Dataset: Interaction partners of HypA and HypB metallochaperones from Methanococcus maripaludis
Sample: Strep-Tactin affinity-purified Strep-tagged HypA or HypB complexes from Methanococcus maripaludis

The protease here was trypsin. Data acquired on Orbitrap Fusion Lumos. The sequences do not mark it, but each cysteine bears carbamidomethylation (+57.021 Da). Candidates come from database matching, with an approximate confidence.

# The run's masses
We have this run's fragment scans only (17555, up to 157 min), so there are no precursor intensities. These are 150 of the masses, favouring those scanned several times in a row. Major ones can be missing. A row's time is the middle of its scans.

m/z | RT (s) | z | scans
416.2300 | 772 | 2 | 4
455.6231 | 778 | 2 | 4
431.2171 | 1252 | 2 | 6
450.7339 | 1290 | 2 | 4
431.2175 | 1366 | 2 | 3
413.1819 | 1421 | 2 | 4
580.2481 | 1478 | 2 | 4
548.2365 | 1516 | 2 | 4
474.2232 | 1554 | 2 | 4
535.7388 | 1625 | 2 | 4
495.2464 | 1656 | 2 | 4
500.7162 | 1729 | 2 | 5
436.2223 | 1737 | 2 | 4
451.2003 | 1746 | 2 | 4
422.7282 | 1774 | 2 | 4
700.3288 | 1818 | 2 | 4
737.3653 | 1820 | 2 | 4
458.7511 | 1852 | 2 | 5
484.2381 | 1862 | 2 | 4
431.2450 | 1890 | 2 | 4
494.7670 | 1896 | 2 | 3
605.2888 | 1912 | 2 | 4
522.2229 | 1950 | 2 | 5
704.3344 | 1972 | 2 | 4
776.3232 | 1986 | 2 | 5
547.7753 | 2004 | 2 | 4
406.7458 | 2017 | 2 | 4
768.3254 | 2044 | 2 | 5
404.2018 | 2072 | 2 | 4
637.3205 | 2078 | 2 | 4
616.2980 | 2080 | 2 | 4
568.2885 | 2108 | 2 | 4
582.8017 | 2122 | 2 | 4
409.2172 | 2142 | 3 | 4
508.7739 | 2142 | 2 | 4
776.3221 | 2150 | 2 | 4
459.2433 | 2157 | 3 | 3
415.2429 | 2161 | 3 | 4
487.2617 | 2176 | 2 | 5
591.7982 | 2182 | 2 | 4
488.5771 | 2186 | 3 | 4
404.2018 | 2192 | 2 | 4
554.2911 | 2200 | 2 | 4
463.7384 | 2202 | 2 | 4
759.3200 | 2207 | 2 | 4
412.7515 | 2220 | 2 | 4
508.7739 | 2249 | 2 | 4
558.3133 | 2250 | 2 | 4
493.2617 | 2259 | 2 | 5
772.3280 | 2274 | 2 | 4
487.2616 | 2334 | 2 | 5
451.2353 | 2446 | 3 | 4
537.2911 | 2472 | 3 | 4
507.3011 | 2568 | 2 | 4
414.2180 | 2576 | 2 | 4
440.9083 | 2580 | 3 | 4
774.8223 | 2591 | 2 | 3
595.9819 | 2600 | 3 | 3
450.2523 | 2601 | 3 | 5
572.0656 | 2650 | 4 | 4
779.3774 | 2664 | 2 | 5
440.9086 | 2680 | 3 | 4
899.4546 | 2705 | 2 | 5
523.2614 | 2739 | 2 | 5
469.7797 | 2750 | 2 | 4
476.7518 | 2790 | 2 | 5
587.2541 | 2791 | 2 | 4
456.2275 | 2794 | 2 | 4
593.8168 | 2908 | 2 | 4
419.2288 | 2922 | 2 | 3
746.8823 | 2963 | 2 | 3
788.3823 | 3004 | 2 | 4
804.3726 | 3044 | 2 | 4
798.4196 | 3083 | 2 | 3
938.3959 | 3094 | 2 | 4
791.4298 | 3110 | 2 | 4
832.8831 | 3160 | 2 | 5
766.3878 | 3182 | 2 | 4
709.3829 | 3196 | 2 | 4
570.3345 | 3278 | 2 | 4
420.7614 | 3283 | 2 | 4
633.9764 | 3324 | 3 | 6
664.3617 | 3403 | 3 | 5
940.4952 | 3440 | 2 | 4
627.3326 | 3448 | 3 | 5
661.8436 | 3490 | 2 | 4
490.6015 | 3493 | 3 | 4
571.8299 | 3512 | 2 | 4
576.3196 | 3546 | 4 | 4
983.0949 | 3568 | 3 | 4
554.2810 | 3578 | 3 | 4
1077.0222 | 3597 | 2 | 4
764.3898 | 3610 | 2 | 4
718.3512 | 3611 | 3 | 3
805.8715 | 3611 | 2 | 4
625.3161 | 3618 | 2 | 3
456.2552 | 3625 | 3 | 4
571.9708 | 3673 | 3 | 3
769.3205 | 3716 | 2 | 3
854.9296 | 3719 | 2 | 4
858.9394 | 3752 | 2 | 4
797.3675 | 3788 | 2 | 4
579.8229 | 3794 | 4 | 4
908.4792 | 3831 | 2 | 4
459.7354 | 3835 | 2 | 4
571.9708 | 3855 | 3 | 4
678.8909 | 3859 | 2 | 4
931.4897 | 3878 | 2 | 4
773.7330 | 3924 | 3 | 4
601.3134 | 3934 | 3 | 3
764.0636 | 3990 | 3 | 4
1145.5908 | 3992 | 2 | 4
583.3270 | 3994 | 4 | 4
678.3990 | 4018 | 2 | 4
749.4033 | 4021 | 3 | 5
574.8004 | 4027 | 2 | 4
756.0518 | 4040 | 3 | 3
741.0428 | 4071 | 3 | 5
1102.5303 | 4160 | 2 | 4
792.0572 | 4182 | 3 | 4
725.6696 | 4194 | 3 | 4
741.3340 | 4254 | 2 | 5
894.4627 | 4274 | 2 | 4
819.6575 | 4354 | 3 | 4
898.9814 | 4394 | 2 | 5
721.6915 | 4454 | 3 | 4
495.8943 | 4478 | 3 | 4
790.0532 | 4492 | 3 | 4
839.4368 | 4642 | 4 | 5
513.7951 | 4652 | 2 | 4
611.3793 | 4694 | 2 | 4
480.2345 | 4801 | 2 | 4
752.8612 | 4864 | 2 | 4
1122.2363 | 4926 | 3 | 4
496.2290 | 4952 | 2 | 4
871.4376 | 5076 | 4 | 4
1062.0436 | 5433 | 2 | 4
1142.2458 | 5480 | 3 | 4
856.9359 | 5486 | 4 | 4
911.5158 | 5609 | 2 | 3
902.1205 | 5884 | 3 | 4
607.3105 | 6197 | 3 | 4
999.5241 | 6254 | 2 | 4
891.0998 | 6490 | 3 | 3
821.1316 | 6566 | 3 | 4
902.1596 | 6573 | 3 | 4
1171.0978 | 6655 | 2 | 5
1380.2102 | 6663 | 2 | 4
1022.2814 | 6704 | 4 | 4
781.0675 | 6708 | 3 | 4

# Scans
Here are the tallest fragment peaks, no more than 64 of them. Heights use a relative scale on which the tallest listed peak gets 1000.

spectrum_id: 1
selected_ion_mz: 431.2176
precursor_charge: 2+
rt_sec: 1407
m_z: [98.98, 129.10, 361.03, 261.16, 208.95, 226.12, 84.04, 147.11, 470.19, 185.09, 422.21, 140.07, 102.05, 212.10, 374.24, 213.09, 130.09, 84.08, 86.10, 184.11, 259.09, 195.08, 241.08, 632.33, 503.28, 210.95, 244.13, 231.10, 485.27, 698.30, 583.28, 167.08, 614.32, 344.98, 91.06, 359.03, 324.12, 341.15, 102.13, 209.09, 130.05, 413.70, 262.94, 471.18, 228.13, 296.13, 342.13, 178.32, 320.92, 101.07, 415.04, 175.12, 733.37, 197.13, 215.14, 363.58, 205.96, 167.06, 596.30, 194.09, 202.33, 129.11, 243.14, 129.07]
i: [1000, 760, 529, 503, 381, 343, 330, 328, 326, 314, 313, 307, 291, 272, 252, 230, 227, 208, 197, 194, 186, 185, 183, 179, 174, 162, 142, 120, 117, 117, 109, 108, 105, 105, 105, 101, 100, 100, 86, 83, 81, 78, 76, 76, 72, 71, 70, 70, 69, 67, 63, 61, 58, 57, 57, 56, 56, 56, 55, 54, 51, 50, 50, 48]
Assignments: y1 at 147.11; y2 at 261.16; y3 at 374.24; y4 at 503.28; y5 at 632.33; y6 at 733.37; y1-H2O at 129.10; y1-NH3 at 130.09; y2-H2O at 243.14; y2-NH3 at 244.13; y4-H2O at 485.27; y5-H2O at 614.32; b2-H2O at 212.10; b2-NH3 at 213.09; b3-H2O at 341.15; b3-NH3 at 342.13; b4-H2O at 470.19; b5-H2O at 583.28; b6-NH3 at 698.30; a1 at 101.07; prec-H2O^2+ at 422.21; imm. E-H2O at 84.04; imm. K-NH3 at 84.08; imm. L/I at 86.10; imm. E at 102.05
Candidate peptides:
1. QTEELNK | 99%

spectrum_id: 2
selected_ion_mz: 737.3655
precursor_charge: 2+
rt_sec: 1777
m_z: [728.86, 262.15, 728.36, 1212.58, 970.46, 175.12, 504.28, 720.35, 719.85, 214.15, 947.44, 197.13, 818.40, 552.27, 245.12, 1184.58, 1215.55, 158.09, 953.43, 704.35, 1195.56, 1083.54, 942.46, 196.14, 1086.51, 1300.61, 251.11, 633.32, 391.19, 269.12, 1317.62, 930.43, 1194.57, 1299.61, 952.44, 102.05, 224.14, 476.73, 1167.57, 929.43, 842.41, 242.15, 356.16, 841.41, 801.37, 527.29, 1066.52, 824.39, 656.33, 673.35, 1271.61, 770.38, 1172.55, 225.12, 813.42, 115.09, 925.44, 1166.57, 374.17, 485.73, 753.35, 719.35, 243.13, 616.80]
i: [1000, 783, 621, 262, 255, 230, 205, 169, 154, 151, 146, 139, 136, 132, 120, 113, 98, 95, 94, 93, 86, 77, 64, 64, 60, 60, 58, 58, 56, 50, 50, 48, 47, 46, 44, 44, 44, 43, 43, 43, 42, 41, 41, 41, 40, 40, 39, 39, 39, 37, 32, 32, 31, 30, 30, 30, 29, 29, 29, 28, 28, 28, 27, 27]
Assignments: y1 at 175.12; y2 at 262.15; y3 at 391.19; y4 at 504.28; y5 at 633.32; y6 at 704.35; y7 at 818.40; y8 at 947.44; y9^2+ at 552.27; y10^2+ at 616.80; b2 at 242.15; b4 at 527.29; b5 at 656.33; b6 at 770.38; b7 at 841.41; b8 at 970.46; b8^2+ at 485.73; b9 at 1083.54; b10 at 1212.58; b11 at 1299.61; y1-NH3 at 158.09; y2-NH3 at 245.12; y3-NH3 at 374.17; y7-NH3 at 801.37; y8-H2O at 929.43; y9-NH3 at 1086.51; y10-NH3 at 1215.55; b2-H2O at 224.14; b2-NH3 at 225.12; b6-NH3 at 753.35; b7-NH3 at 824.39; b8-H2O at 952.44; b8-NH3 at 953.43; b8-H2O^2+ at 476.73; b9-NH3 at 1066.52; b10-H2O at 1194.57; b10-NH3 at 1195.56; a2 at 214.15; a7 at 813.42; a8 at 942.46; a10 at 1184.58; a11 at 1271.61; prec-H2O^2+ at 728.36; prec-NH3^2+ at 728.86; int LE at 243.13; imm. E at 102.05; y8-H2O 13C at 930.43; b11 13C at 1300.61
Candidate peptides:
1. QLERENAELESR | 99%

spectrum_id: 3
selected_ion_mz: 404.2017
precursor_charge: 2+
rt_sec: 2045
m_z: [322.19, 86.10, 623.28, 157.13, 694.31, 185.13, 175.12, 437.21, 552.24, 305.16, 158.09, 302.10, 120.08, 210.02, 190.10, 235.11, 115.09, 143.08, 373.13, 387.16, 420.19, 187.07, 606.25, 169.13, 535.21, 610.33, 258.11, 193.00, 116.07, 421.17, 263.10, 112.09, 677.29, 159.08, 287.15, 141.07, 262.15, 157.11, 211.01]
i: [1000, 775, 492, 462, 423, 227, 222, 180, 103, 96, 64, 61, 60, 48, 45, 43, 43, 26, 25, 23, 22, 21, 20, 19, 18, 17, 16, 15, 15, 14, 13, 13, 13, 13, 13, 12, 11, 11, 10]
Assignments: y1 at 175.12; y2 at 322.19; y3 at 437.21; y4 at 552.24; y5 at 623.28; y6 at 694.31; b2 at 185.13; y1-H2O at 157.11; y1-NH3 at 158.09; y2-NH3 at 305.16; y3-NH3 at 420.19; y4-NH3 at 535.21; y5-NH3 at 606.25; y6-NH3 at 677.29; a2 at 157.13; int AA-CO at 115.09; int AA at 143.08; int AD-CO at 159.08; int AD at 187.07; int DF-CO at 235.11; int AAD at 258.11; int DF at 263.10; int ADD at 302.10; int AADD at 373.13; imm. L/I at 86.10; imm. R-NH3 at 112.09; imm. F at 120.08
Candidate peptides:
1. LAADDFR | 99%

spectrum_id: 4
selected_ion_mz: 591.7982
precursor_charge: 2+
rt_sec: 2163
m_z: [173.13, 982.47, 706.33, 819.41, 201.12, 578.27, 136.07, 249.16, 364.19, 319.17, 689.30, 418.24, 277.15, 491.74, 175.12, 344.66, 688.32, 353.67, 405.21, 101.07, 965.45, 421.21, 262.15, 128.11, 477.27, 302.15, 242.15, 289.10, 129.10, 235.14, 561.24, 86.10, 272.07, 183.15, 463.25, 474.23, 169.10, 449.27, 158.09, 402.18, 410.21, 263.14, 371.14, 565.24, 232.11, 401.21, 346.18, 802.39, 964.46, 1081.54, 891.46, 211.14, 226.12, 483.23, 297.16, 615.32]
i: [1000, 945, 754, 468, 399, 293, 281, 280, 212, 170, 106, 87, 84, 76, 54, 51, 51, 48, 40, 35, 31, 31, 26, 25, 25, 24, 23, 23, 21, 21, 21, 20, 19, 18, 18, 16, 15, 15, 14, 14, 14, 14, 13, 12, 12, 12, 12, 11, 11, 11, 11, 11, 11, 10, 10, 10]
Assignments: y1 at 175.12; y2 at 262.15; y3 at 319.17; y4 at 418.24; y5 at 578.27; y6 at 706.33; y6^2+ at 353.67; y7 at 819.41; y7^2+ at 410.21; y8 at 982.47; y8^2+ at 491.74; y9 at 1081.54; b2 at 201.12; b3 at 364.19; b4 at 477.27; y1-NH3 at 158.09; y3-NH3 at 302.15; y4-NH3 at 401.21; y5-NH3 at 561.24; y6-H2O at 688.32; y6-NH3 at 689.30; y6-H2O^2+ at 344.66; y7-NH3 at 802.39; y8-H2O at 964.46; y8-NH3 at 965.45; y8-NH3^2+ at 483.23; b3-H2O at 346.18; a2 at 173.13; a4 at 449.27; int VY-CO at 235.14; int IQ at 242.15; int YI-CO at 249.16; int VY at 263.14; int YI at 277.15; int QC at 289.10; int IQC at 402.18; int YIQ at 405.21; int YIQC at 565.24; imm. L/I at 86.10; imm. Q at 101.07; imm. Y at 136.07
Candidate peptides:
1. TVYIQCVGSR | 99%
From: H(2)/formate:CoB-CoM heterodisulfide,ferredoxin reductase subunit A (hdrA, Q6LWL2)

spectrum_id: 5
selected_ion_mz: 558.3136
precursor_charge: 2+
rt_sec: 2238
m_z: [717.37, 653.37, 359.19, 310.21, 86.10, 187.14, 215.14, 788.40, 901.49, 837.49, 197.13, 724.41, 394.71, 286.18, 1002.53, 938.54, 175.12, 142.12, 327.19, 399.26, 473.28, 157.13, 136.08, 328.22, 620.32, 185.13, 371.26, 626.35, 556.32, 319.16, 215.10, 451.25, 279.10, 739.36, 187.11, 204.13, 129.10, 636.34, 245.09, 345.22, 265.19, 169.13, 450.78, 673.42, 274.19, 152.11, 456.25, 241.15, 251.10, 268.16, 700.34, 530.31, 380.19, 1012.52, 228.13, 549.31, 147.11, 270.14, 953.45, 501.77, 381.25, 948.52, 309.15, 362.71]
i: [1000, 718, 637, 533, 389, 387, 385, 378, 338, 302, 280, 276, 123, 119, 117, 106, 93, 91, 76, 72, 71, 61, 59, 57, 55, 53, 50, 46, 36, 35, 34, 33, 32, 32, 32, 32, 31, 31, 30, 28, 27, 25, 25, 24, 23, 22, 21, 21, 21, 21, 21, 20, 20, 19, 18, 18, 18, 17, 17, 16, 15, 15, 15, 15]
Assignments: y1 at 175.12; y2 at 274.19; y3 at 345.22; y4 at 473.28; y5 at 620.32; y6 at 717.37; y6^2+ at 359.19; y7 at 788.40; y7^2+ at 394.71; y8 at 901.49; y8^2+ at 451.25; y9 at 1002.53; y9^2+ at 501.77; b2 at 215.14; b3 at 328.22; b4 at 399.26; y4-NH3 at 456.25; y5-CH4SO at 556.32; y6-CH4SO at 653.37; y6-NH3 at 700.34; y6-CH4SO^2+ at 327.19; y7-CH4SO at 724.41; y7-CH4SO^2+ at 362.71; y8-CH4SO at 837.49; y9-CH4SO at 938.54; b2-H2O at 197.13; b3-H2O at 310.21; b4-H2O at 381.25; a2 at 187.14; a4 at 371.26; prec-H2O^2+ at 549.31; int LA-CO at 157.13; int LA at 185.13; int PM(+15.99) at 245.09; int TLA-H2O at 268.16; int TLA at 286.18; imm. L/I at 86.10
Candidate peptides:
1. ITLAPM(+15.99)QAVR | 99%
From: Transitional endoplasmic reticulum ATPase (HNP88_000152, A0A7J9P876)

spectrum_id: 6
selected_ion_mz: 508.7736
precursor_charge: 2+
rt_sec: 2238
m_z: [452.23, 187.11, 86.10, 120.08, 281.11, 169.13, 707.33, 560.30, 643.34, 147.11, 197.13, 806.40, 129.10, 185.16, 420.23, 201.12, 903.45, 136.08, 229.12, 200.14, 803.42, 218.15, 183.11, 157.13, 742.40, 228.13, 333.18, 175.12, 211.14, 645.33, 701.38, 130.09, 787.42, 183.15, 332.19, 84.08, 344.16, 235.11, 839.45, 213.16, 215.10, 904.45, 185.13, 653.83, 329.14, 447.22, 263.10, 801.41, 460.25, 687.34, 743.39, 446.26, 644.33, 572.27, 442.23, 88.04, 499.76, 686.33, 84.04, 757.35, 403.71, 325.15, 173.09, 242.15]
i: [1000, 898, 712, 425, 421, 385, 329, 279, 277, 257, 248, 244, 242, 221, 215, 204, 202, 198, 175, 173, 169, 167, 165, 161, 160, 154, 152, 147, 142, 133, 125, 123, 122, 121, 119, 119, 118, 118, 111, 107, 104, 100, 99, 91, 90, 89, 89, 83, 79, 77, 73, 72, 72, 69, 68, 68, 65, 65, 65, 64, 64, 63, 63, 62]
Assignments: y1 at 147.11; y2 at 218.15; y3 at 332.19; y4 at 447.22; y5 at 560.30; y6 at 707.33; y7 at 806.40; y7^2+ at 403.71; y8 at 903.45; y8^2+ at 452.23; b2 at 211.14; y1-H2O at 129.10; y1-NH3 at 130.09; y2-H2O at 200.14; y2-NH3 at 201.12; y6-CH4SO at 643.34; y7-CH4SO at 742.40; y8-CH4SO at 839.45; y8-CH4SO^2+ at 420.23; a2 at 183.15; prec-H2O^2+ at 499.76; int PVM(+15.99) at 344.16; int PVM(+15.99)LD at 572.27; imm. K-NH3 at 84.08; imm. L/I at 86.10; imm. D at 88.04
Candidate peptides:
1. IPVM(+15.99)LDNAK | 99%
From: A-type ATP synthase subunit I (atpI, Q6LYF2)

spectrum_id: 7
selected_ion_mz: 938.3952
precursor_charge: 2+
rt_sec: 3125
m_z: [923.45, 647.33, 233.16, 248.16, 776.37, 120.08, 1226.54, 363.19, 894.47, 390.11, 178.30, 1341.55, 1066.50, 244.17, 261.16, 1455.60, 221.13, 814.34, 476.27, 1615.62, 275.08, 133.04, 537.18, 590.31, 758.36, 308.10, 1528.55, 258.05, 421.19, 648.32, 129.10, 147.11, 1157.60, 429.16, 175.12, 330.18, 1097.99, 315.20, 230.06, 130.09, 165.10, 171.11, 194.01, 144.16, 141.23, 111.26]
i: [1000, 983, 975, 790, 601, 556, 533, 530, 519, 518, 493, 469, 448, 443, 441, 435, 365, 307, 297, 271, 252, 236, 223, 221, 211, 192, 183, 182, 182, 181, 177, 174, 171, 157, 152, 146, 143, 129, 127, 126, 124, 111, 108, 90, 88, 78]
Assignments: y1 at 147.11; y2 at 248.16; y3 at 363.19; y4 at 476.27; y5 at 590.31; y6 at 647.33; y7 at 776.37; y8 at 923.45; y9 at 1066.50; y10 at 1226.54; y11 at 1341.55; y12 at 1455.60; y13 at 1615.62; b2 at 261.16; b3 at 421.19; y1-H2O at 129.10; y1-NH3 at 130.09; y7-H2O at 758.36; a2 at 233.16; int CN at 275.08; int FC at 308.10; int CND at 390.11; int FCND at 537.18; imm. F at 120.08; imm. C(cam) at 133.04
Candidate peptides:
1. IFCNDCE(+14.02)FEGNLDTK | 90%
From: Hydrogenase maturation factor HypA (hypA, Q6M0H0)

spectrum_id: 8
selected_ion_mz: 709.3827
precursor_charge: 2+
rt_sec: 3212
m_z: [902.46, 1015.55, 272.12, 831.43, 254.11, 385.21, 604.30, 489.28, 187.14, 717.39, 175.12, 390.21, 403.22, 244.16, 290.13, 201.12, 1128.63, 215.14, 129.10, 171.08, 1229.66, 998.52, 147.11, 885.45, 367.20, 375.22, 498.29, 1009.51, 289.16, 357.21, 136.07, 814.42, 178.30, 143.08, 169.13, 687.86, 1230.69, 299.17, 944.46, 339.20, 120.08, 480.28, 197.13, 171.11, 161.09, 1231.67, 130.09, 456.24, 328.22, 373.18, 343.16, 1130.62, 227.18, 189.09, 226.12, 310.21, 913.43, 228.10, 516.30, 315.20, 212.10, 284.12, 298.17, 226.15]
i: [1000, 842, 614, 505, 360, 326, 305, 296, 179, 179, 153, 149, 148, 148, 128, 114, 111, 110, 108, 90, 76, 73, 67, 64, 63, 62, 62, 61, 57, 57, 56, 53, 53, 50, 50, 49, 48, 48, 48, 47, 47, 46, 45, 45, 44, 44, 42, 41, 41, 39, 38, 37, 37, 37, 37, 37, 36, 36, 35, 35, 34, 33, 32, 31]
Assignments: y1 at 175.12; y2 at 289.16; y3 at 390.21; y4 at 489.28; y5 at 604.30; y6 at 717.39; y7 at 831.43; y8 at 902.46; y9 at 1015.55; y10 at 1128.63; b2 at 189.09; b3 at 290.13; b4 at 403.22; b5 at 516.30; y3-NH3 at 373.18; y8-NH3 at 885.45; y9-NH3 at 998.52; b2-H2O at 171.08; b3-H2O at 272.12; b4-H2O at 385.21; b5-H2O at 498.29; a2 at 161.09; a4 at 375.22; int TI-CO at 187.14; int TI-H2O at 197.13; int VT at 201.12; int TI at 215.14; int IL at 227.18; int LAN at 299.17; int TIL-H2O at 310.21; int TIL at 328.22; int NID at 343.16
Candidate peptides:
1. STTILANIDVTNR | 99%
From: Radical SAM protein (H0S71_00565, A0A8T3VUY9)

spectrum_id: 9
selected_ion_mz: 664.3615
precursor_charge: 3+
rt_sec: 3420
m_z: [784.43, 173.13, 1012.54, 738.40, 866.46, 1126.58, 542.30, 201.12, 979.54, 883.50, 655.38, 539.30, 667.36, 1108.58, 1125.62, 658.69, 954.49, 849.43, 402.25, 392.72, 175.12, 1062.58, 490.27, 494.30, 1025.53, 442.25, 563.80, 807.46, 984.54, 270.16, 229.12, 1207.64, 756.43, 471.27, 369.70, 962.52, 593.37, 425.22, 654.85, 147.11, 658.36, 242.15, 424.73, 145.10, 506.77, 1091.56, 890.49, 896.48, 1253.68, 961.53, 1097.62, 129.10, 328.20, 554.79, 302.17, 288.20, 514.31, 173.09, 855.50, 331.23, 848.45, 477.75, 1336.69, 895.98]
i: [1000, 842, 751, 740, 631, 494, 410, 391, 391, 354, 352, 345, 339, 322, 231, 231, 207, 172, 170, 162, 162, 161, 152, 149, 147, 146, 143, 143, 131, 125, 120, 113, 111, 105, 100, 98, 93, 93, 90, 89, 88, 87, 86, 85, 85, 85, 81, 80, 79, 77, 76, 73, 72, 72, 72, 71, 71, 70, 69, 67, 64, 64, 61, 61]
Assignments: y1 at 175.12; y2 at 288.20; y3 at 402.25; y4 at 539.30; y4^2+ at 270.16; y5 at 667.36; y6 at 738.40; y6^2+ at 369.70; y7 at 866.46; y8 at 979.54; y8^2+ at 490.27; y9 at 1108.58; y9^2+ at 554.79; y10 at 1207.64; y11 at 1336.69; b4 at 471.27; b5 at 542.30; b6 at 655.38; b6^2+ at 328.20; b7 at 784.43; b7^2+ at 392.72; b8 at 883.50; b8^2+ at 442.25; b9 at 1012.54; b9^2+ at 506.77; b10 at 1125.62; b11 at 1253.68; y7-NH3 at 849.43; y7-NH3^2+ at 425.22; y8-NH3 at 962.52; y9-NH3 at 1091.56; a5 at 514.31; a7 at 756.43; a8 at 855.50; a9 at 984.54; a10 at 1097.62; prec-H2O^3+ at 658.36; prec-NH3^3+ at 658.69; int TV-CO at 173.13; int TV at 201.12; int EV at 229.12; int LQ at 242.15
Candidate peptides:
1. RTVNALEVELQAQHNLR | 99%

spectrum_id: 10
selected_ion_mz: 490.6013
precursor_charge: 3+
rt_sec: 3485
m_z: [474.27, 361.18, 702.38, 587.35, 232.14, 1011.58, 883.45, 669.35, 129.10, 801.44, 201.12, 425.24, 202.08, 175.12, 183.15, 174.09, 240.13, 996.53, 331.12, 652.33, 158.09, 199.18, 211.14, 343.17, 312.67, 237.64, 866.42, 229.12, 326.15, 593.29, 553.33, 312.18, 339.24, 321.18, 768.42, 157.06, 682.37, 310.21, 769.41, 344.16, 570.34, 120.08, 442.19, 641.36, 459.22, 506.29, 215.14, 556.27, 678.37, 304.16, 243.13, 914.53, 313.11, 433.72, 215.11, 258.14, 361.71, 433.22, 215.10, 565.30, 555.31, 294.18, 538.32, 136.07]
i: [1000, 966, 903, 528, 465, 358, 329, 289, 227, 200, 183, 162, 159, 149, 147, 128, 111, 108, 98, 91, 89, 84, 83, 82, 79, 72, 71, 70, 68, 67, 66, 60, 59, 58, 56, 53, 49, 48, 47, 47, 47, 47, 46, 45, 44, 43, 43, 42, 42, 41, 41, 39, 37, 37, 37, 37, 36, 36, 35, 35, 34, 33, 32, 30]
Assignments: y1 at 175.12; y2 at 232.14; y3 at 361.18; y4 at 474.27; y4^2+ at 237.64; y5 at 587.35; y5^2+ at 294.18; y6 at 702.38; y7 at 801.44; y8 at 914.53; y9 at 1011.58; y9^2+ at 506.29; y10^2+ at 570.34; y12^2+ at 678.37; b2 at 202.08; b3 at 331.12; b4 at 459.22; b5 at 556.27; b6 at 669.35; b7 at 768.42; b8 at 883.45; b9 at 996.53; b10^2+ at 555.31; y1-NH3 at 158.09; y2-NH3 at 215.11; y3-H2O at 343.17; y3-NH3 at 344.16; b3-H2O at 313.11; b4-NH3 at 442.19; b6-NH3 at 652.33; b8-NH3 at 866.42; b8-H2O^2+ at 433.22; a2 at 174.09; a6 at 641.36; int PI-CO at 183.15; int DL-CO at 201.12; int PI at 211.14; int VD at 215.10; int IE-CO at 215.14; int DL at 229.12; int EK-H2O at 240.13; int IE at 243.13; int EK at 258.14; int PIV at 310.21; int KPI at 339.24; int PIVD at 425.24; int PIVDL at 538.32
Candidate peptides:
1. NSEKPIVDLIEGR | 99%
From: Archaeal Lon protease (HNP85_000895, A0A8T4GZQ2)

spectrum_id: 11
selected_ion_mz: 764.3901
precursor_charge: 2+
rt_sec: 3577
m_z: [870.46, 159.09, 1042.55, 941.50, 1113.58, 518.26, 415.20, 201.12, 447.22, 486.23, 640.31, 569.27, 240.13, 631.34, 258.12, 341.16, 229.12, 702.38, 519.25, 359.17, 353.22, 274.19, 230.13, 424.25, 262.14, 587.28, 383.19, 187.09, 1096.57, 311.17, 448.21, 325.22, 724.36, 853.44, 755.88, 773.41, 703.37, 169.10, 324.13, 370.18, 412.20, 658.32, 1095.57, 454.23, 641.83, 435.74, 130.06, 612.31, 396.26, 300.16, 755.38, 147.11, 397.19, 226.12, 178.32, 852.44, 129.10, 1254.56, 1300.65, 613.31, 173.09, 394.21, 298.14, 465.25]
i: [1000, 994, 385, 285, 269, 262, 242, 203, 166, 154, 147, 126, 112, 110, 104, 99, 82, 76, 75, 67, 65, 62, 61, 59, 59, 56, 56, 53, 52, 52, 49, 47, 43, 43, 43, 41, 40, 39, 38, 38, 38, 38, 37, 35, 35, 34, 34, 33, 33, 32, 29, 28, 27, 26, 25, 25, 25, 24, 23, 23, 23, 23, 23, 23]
Assignments: y1 at 147.11; y2 at 262.14; y4 at 447.22; y5 at 518.26; y6 at 631.34; y7 at 702.38; y8 at 773.41; y9 at 870.46; y9^2+ at 435.74; y10 at 941.50; y11 at 1042.55; y12 at 1113.58; b2 at 229.12; b3 at 415.20; b4 at 486.23; b5 at 587.28; b6 at 658.32; y1-H2O at 129.10; y9-NH3 at 853.44; y12-H2O at 1095.57; y13-NH3^2+ at 641.83; b3-H2O at 397.19; b5-H2O at 569.27; b6-H2O at 640.31; a2 at 201.12; prec-NH3^2+ at 755.88; int AP at 169.10; int AT at 173.09; int WA-CO at 230.13; int APA at 240.13; int WA at 258.12; int APAA at 311.17; int WAT-H2O at 341.16; int PAAI at 353.22; int WAT at 359.17; int PAAIA at 424.25; imm. W at 159.09
Candidate peptides:
1. DLWATAPAAIAGQDK | 99%
From: S-layer protein (slp, Q6M088)

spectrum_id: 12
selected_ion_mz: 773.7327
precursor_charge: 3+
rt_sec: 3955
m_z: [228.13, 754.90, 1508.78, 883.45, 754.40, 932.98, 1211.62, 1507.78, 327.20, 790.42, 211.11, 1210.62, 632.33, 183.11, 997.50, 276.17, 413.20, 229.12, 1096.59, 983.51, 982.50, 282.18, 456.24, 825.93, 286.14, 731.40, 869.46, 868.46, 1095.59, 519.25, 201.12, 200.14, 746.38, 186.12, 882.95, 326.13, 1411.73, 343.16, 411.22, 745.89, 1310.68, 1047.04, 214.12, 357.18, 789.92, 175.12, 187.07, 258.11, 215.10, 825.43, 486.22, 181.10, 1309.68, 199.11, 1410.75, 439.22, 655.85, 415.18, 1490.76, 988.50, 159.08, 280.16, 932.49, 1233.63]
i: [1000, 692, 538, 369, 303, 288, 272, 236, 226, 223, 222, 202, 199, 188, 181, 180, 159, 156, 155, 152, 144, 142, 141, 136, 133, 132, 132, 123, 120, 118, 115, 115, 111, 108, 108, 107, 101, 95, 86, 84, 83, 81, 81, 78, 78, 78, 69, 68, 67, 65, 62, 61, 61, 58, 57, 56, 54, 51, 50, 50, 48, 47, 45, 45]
Assignments: y1 at 175.12; y2 at 276.17; y4 at 519.25; y5 at 632.33; y6 at 731.40; y7 at 868.46; y8 at 982.50; y9 at 1095.59; y10 at 1210.62; y11 at 1309.68; y13 at 1507.78; y13^2+ at 754.40; y14^2+ at 789.92; y15^2+ at 825.43; y16^2+ at 882.95; b2 at 228.13; b3 at 327.20; b4 at 456.24; y13-NH3 at 1490.76; b2-NH3 at 211.11; b4-NH3 at 439.22; a2 at 200.14; int DA-CO at 159.08; int PT-H2O at 181.10; int TV-H2O at 183.11; int NV-CO at 186.12; int DA at 187.07; int PT at 199.11; int TV at 201.12; int NV at 214.12; int VD at 215.10; int VE at 229.12; int DAA at 258.11; int VDA at 286.14; int NVE at 343.16; int LNE at 357.18; int PTVD at 413.20; int EVDA at 415.18; y7 13C at 869.46; y8 13C at 983.51; y9 13C at 1096.59; y10 13C at 1211.62; y11 13C at 1310.68
Candidate peptides:
1. LNVEVDAAPTVDLNHVLNETR | 99%

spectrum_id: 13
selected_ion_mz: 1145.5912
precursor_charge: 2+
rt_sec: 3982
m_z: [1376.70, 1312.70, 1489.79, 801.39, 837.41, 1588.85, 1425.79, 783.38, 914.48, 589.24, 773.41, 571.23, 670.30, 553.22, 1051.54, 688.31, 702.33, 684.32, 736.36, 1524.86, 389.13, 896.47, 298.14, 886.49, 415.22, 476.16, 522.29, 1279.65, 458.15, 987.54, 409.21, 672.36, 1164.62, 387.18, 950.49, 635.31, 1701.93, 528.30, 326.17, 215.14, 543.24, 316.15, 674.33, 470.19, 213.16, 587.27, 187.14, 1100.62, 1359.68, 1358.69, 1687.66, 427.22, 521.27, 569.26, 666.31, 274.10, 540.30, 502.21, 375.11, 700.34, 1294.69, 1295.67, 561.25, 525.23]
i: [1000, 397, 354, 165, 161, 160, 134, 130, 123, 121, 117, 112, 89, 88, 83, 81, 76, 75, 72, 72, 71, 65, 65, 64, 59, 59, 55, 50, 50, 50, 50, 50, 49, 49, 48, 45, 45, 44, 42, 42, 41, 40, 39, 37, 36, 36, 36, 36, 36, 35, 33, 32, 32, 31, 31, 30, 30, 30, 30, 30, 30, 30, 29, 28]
Assignments: y4 at 521.27; y5 at 635.31; y6 at 736.36; y7 at 837.41; y8 at 950.49; y9 at 1051.54; y10 at 1164.62; y11 at 1279.65; y12 at 1376.70; y13 at 1489.79; y14 at 1588.85; y15 at 1701.93; b2 at 215.14; b4 at 387.18; b5 at 502.21; b6 at 589.24; b7 at 702.33; b8 at 801.39; b9 at 914.48; y6-CH4SO at 672.36; y7-CH4SO at 773.41; y8-CH4SO at 886.49; y9-CH4SO at 987.54; y10-CH4SO at 1100.62; y12-CH4SO at 1312.70; y12-H2O at 1358.69; y12-NH3 at 1359.68; y13-CH4SO at 1425.79; y14-CH4SO at 1524.86; b6-H2O at 571.23; b7-H2O at 684.32; b8-H2O at 783.38; b9-H2O at 896.47; a2 at 187.14; a6 at 561.25; a7 at 674.33; int IV at 213.16; int TGD at 274.10; int DSI-H2O at 298.14; int DSI at 316.15; int LPD at 326.17; int GDDS at 375.11; int TGDD at 389.13; int DSIV at 415.22; int PDLT at 427.22; int PDLTI at 540.30
Candidate peptides:
1. ITGDDSIVLPDLTITTNM(+15.99)VQK | 99%
From: Methanogen extracellular protein (TIGR04279 family) (MMP0369, Q6M0A2)

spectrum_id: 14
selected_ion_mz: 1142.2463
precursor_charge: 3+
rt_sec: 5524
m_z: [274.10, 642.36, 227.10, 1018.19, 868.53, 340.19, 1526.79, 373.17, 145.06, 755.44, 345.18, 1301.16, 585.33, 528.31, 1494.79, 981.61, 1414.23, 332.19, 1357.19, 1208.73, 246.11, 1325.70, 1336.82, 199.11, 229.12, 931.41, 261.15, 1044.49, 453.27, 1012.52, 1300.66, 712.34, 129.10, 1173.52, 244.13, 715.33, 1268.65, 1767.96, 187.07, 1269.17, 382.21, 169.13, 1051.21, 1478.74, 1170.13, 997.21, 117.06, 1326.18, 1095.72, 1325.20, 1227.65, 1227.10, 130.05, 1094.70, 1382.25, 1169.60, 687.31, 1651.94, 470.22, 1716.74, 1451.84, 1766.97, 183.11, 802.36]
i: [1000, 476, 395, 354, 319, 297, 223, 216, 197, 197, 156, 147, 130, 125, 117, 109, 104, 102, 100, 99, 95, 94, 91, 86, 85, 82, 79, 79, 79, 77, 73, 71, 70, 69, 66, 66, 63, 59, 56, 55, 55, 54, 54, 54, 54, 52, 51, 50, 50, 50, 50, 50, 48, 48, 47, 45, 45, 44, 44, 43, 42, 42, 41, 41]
Assignments: y2 at 261.15; y3 at 332.19; y5 at 528.31; y6 at 585.33; y7 at 642.36; y8 at 755.44; y9 at 868.53; y10 at 981.61; y11 at 1094.70; y12 at 1208.73; y13 at 1336.82; y14 at 1451.84; y16 at 1651.94; y17 at 1766.97; y24^2+ at 1300.66; y25^2+ at 1357.19; y28^2+ at 1526.79; y29^3+ at 1051.21; b2 at 145.06; b3 at 274.10; b4 at 373.17; b5 at 470.22; b7 at 712.34; y1-H2O at 129.10; y2-NH3 at 244.13; y25-CH4SO^2+ at 1325.20; y28-CH4SO^2+ at 1494.79; a2 at 117.06; a3 at 246.11; a4 at 345.18; int GE at 187.07; int PE-CO at 199.11; int PE at 227.10; int EV at 229.12; int PEI at 340.19; int PVAN at 382.21; int PEIL at 453.27; int PEILM(+15.99)D at 715.33; y24^2+ 13C at 1301.16; y25-CH4SO^2+ 13C at 1325.70; y17 13C at 1767.96
Candidate peptides:
1. SGEVPEILM(+15.99)DSEIELDEADKNLILIGGPVANK | 50%
2. SGEVPEIIM(+15.99)DSEIELDEADKNLILIGGPVANK | 50%
From: S-layer protein (TIGR01564 family) (MMP0569, Q6LZQ5)

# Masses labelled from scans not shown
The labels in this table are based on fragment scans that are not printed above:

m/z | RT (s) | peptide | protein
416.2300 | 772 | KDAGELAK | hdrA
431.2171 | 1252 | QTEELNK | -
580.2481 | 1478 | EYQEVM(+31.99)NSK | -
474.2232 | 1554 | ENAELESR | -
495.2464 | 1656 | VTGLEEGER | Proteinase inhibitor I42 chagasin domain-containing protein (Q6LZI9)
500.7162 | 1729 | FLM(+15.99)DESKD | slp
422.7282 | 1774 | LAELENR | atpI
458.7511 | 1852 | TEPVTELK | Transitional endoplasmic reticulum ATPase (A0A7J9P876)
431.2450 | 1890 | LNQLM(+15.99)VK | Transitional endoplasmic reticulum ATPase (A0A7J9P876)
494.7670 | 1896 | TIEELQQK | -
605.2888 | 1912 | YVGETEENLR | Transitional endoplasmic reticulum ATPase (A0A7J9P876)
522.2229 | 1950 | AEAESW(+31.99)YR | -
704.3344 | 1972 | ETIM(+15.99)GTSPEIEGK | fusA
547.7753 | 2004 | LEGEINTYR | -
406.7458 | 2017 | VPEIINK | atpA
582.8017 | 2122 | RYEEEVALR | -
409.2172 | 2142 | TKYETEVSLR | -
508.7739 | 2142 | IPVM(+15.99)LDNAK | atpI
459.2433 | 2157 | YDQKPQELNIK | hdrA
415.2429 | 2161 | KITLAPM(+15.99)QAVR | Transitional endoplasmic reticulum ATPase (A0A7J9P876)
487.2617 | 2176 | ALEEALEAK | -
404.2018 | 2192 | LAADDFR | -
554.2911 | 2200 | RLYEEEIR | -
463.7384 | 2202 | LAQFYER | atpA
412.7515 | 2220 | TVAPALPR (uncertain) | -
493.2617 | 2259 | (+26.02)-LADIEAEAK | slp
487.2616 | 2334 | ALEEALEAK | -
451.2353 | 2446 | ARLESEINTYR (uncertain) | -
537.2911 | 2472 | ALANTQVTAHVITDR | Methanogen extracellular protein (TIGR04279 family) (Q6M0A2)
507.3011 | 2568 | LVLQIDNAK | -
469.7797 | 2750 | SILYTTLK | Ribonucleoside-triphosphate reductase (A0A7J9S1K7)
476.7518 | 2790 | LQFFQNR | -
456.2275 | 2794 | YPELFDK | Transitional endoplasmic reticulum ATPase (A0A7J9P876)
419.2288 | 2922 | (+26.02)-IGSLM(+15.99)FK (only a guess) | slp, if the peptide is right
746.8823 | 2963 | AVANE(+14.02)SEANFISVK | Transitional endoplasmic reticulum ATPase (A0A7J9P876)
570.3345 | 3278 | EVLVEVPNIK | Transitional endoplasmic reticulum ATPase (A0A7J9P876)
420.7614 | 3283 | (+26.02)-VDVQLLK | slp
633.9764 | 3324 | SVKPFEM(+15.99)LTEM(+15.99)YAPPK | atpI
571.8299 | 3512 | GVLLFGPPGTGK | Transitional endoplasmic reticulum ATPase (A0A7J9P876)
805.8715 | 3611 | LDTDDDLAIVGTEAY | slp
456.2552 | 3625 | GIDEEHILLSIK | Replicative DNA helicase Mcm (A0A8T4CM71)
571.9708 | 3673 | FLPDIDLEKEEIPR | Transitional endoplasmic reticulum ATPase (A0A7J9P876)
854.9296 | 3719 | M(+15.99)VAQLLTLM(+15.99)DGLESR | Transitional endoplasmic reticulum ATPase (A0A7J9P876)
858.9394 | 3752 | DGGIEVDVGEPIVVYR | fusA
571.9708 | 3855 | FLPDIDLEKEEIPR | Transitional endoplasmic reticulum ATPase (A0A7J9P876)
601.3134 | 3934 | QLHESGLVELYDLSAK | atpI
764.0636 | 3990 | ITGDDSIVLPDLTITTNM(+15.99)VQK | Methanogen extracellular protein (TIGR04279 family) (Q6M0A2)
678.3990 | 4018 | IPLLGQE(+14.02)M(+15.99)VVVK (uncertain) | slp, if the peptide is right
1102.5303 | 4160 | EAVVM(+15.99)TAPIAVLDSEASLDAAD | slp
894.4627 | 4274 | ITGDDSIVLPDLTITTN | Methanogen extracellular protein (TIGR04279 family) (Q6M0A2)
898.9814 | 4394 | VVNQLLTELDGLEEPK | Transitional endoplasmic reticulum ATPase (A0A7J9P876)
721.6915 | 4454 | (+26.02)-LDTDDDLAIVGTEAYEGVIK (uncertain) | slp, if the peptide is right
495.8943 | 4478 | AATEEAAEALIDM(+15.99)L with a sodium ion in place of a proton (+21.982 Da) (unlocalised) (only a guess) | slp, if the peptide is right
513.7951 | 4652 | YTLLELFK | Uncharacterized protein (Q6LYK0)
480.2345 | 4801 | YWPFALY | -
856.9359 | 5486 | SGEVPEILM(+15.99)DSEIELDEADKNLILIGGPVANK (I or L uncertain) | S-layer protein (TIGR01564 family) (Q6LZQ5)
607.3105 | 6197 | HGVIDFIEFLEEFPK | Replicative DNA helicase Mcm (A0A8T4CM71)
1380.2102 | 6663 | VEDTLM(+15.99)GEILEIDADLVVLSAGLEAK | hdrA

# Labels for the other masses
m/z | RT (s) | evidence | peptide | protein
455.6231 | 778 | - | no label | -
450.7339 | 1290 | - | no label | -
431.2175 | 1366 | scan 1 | QTEELNK | -
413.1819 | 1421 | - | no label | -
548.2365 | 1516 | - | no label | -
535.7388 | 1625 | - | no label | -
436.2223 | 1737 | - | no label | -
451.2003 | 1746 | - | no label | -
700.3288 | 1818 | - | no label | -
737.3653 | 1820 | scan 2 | QLERENAELESR | -
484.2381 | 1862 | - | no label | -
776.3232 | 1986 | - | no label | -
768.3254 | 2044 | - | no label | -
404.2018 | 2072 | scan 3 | LAADDFR | -
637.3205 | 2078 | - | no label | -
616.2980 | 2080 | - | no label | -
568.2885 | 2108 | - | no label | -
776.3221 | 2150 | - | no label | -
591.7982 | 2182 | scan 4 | TVYIQCVGSR | hdrA
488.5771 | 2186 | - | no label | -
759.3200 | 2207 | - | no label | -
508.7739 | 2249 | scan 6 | IPVM(+15.99)LDNAK | atpI
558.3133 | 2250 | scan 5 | ITLAPM(+15.99)QAVR | Transitional endoplasmic reticulum ATPase (A0A7J9P876)
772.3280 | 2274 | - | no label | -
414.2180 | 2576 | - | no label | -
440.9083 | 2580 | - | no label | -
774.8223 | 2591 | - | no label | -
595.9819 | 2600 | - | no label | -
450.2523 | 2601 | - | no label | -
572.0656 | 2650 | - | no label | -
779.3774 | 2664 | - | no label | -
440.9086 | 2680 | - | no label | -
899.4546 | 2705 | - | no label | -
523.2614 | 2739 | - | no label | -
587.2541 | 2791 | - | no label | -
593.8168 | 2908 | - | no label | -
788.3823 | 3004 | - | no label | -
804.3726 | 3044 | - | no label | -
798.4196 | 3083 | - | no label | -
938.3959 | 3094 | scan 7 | IFCNDCE(+14.02)FEGNLDTK | hypA
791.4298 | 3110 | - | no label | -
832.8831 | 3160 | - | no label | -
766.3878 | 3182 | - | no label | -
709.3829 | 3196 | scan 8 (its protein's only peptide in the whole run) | STTILANIDVTNR | Radical SAM protein (A0A8T3VUY9) (rests on one peptide)
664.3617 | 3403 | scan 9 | RTVNALEVELQAQHNLR | -
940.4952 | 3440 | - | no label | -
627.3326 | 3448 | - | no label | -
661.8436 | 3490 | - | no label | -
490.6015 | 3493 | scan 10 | NSEKPIVDLIEGR | Archaeal Lon protease (A0A8T4GZQ2)
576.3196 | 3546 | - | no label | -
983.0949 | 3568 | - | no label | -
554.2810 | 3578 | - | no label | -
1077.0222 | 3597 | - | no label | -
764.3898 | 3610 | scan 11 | DLWATAPAAIAGQDK | slp
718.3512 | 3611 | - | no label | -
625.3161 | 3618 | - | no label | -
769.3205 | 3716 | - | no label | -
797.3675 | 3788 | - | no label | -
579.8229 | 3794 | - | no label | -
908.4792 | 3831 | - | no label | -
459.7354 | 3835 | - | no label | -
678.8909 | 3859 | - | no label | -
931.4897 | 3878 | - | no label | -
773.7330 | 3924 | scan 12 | LNVEVDAAPTVDLNHVLNETR | -
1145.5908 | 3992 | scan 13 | ITGDDSIVLPDLTITTNM(+15.99)VQK | Methanogen extracellular protein (TIGR04279 family) (Q6M0A2)
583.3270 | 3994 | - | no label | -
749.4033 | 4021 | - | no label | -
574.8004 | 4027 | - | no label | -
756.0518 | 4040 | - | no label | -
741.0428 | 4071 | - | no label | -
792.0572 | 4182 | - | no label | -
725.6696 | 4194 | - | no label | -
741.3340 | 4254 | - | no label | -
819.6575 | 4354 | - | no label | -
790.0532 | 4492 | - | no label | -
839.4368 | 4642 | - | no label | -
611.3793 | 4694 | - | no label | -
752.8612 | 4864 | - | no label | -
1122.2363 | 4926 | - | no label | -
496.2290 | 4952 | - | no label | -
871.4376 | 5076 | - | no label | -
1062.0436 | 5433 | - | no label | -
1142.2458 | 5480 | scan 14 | SGEVPEILM(+15.99)DSEIELDEADKNLILIGGPVANK (I or L uncertain) | S-layer protein (TIGR01564 family) (Q6LZQ5)
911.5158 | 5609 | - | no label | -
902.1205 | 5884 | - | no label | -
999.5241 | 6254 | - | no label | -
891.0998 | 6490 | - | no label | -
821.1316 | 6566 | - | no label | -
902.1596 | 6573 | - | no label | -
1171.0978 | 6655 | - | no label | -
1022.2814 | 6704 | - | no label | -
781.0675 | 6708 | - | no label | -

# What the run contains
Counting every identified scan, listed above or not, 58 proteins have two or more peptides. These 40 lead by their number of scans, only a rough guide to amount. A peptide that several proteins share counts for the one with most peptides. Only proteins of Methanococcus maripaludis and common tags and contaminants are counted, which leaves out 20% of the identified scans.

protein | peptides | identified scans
S-layer protein (slp, Q6M088) | 95 | 3252
Methanogen extracellular protein (TIGR04279 family) (MMP0369, Q6M0A2) | 48 | 492
Transitional endoplasmic reticulum ATPase (HNP88_000152, A0A7J9P876) | 72 | 293
H(2)/formate:CoB-CoM heterodisulfide,ferredoxin reductase subunit A (hdrA, Q6LWL2) | 52 | 258
A-type ATP synthase subunit I (atpI, Q6LYF2) | 34 | 219
Hydrogenase maturation factor HypA (hypA, Q6M0H0) | 7 | 219
A-type ATP synthase subunit A (atpA, Q6LYE7) | 39 | 167
Ribonucleoside-triphosphate reductase (HNP97_001646, A0A7J9S1K7) | 36 | 88
HEAT repeat protein (MMP1033, Q6LYF8) | 38 | 70
Archaeal Lon protease (HNP85_000895, A0A8T4GZQ2) | 27 | 68
F420-dependent formate dehydrogenase 1 subunit alpha (fdhA1, Q6LXQ1) | 30 | 67
S-layer protein (TIGR01564 family) (MMP0569, Q6LZQ5) | 23 | 67
Keratin, type II cytoskeletal 1 (KRT1, P04264, Homo sapiens), a common contaminant | 29 | 66
Trypsin (P00761, Sus scrofa), a common contaminant | 9 | 63
Elongation factor 2 (fusA, Q6LXI2) | 22 | 58
histidine kinase (MMP1303, Q6LXP6) | 27 | 51
Keratin, type I cytoskeletal 10 (KRT10, P13645, Homo sapiens), a common contaminant | 26 | 44
RNA binding S1 (MMP1127, Q6LY64) | 26 | 43
Abortive phage infection protein C-terminal domain-containing protein (MMP0481, Q6LZZ2) | 24 | 41
Replicative DNA helicase Mcm (HNP85_001465, A0A8T4CM71) | 27 | 40
DNA-directed RNA polymerase subunit beta (rpoB_1, A0A2L1CBX1) | 22 | 40
Keratin, type I cytoskeletal 9 (KRT9, P35527, Homo sapiens), a common contaminant | 26 | 39
acetate--CoA ligase (ADP-forming) (acd, Q6M0L7) | 21 | 36
Methyl-accepting chemotaxis protein (HNP85_001835, A0A8T4CNE2) | 23 | 29
Keratin, type II cytoskeletal 2 epidermal (KRT2, P35908, Homo sapiens), a common contaminant | 20 | 28
Haloacid dehalogenase/epoxide hydrolase:ATPase, E1-E2 type:Heavy metal transport/detoxification protein (MMP1165, Q6LY28) | 17 | 26
Albumin (ALB, P02768, Homo sapiens), a common contaminant | 19 | 24
Type 2 DNA topoisomerase 6 subunit B (top6B, A0A2L1C7T4) | 19 | 23
Uncharacterized protein (MMP0991, Q6LYK0) | 13 | 23
ATPase (HNP97_001589, A0A7J9S0S8) | 14 | 19
histidine kinase (HNP93_000610, A0A7J9P907) | 13 | 19
Archaeal Rqc2 homolog aRqcH (rqcH, Q6LYG3) | 17 | 18
Replication protein A (rpa, Q6LYF9) | 16 | 16
Phosphoenolpyruvate synthase (HNP85_000802, A0A7J9P402) | 10 | 12
Helix-hairpin-helix motif:DEAD/DEAH box helicase:Helicase, C-terminal:Helix-hairpin-helix DNA-binding, class 1:ERCC4 domain (MMP1395, Q6LXF6) | 9 | 10
ATP-dependent DNA helicase Hel308 (hel308, Q6LYU7) | 6 | 8
Keratin, type II cytoskeletal 5 (KRT5, P13647, Homo sapiens), a common contaminant | 6 | 7
Formate/nitrite transporter (fdhC, Q877C9) | 4 | 7
Uncharacterized protein (MMP1653, Q6LWQ4) | 6 | 6
Uncharacterized protein (MMP0332, Q6M0D9) | 5 | 6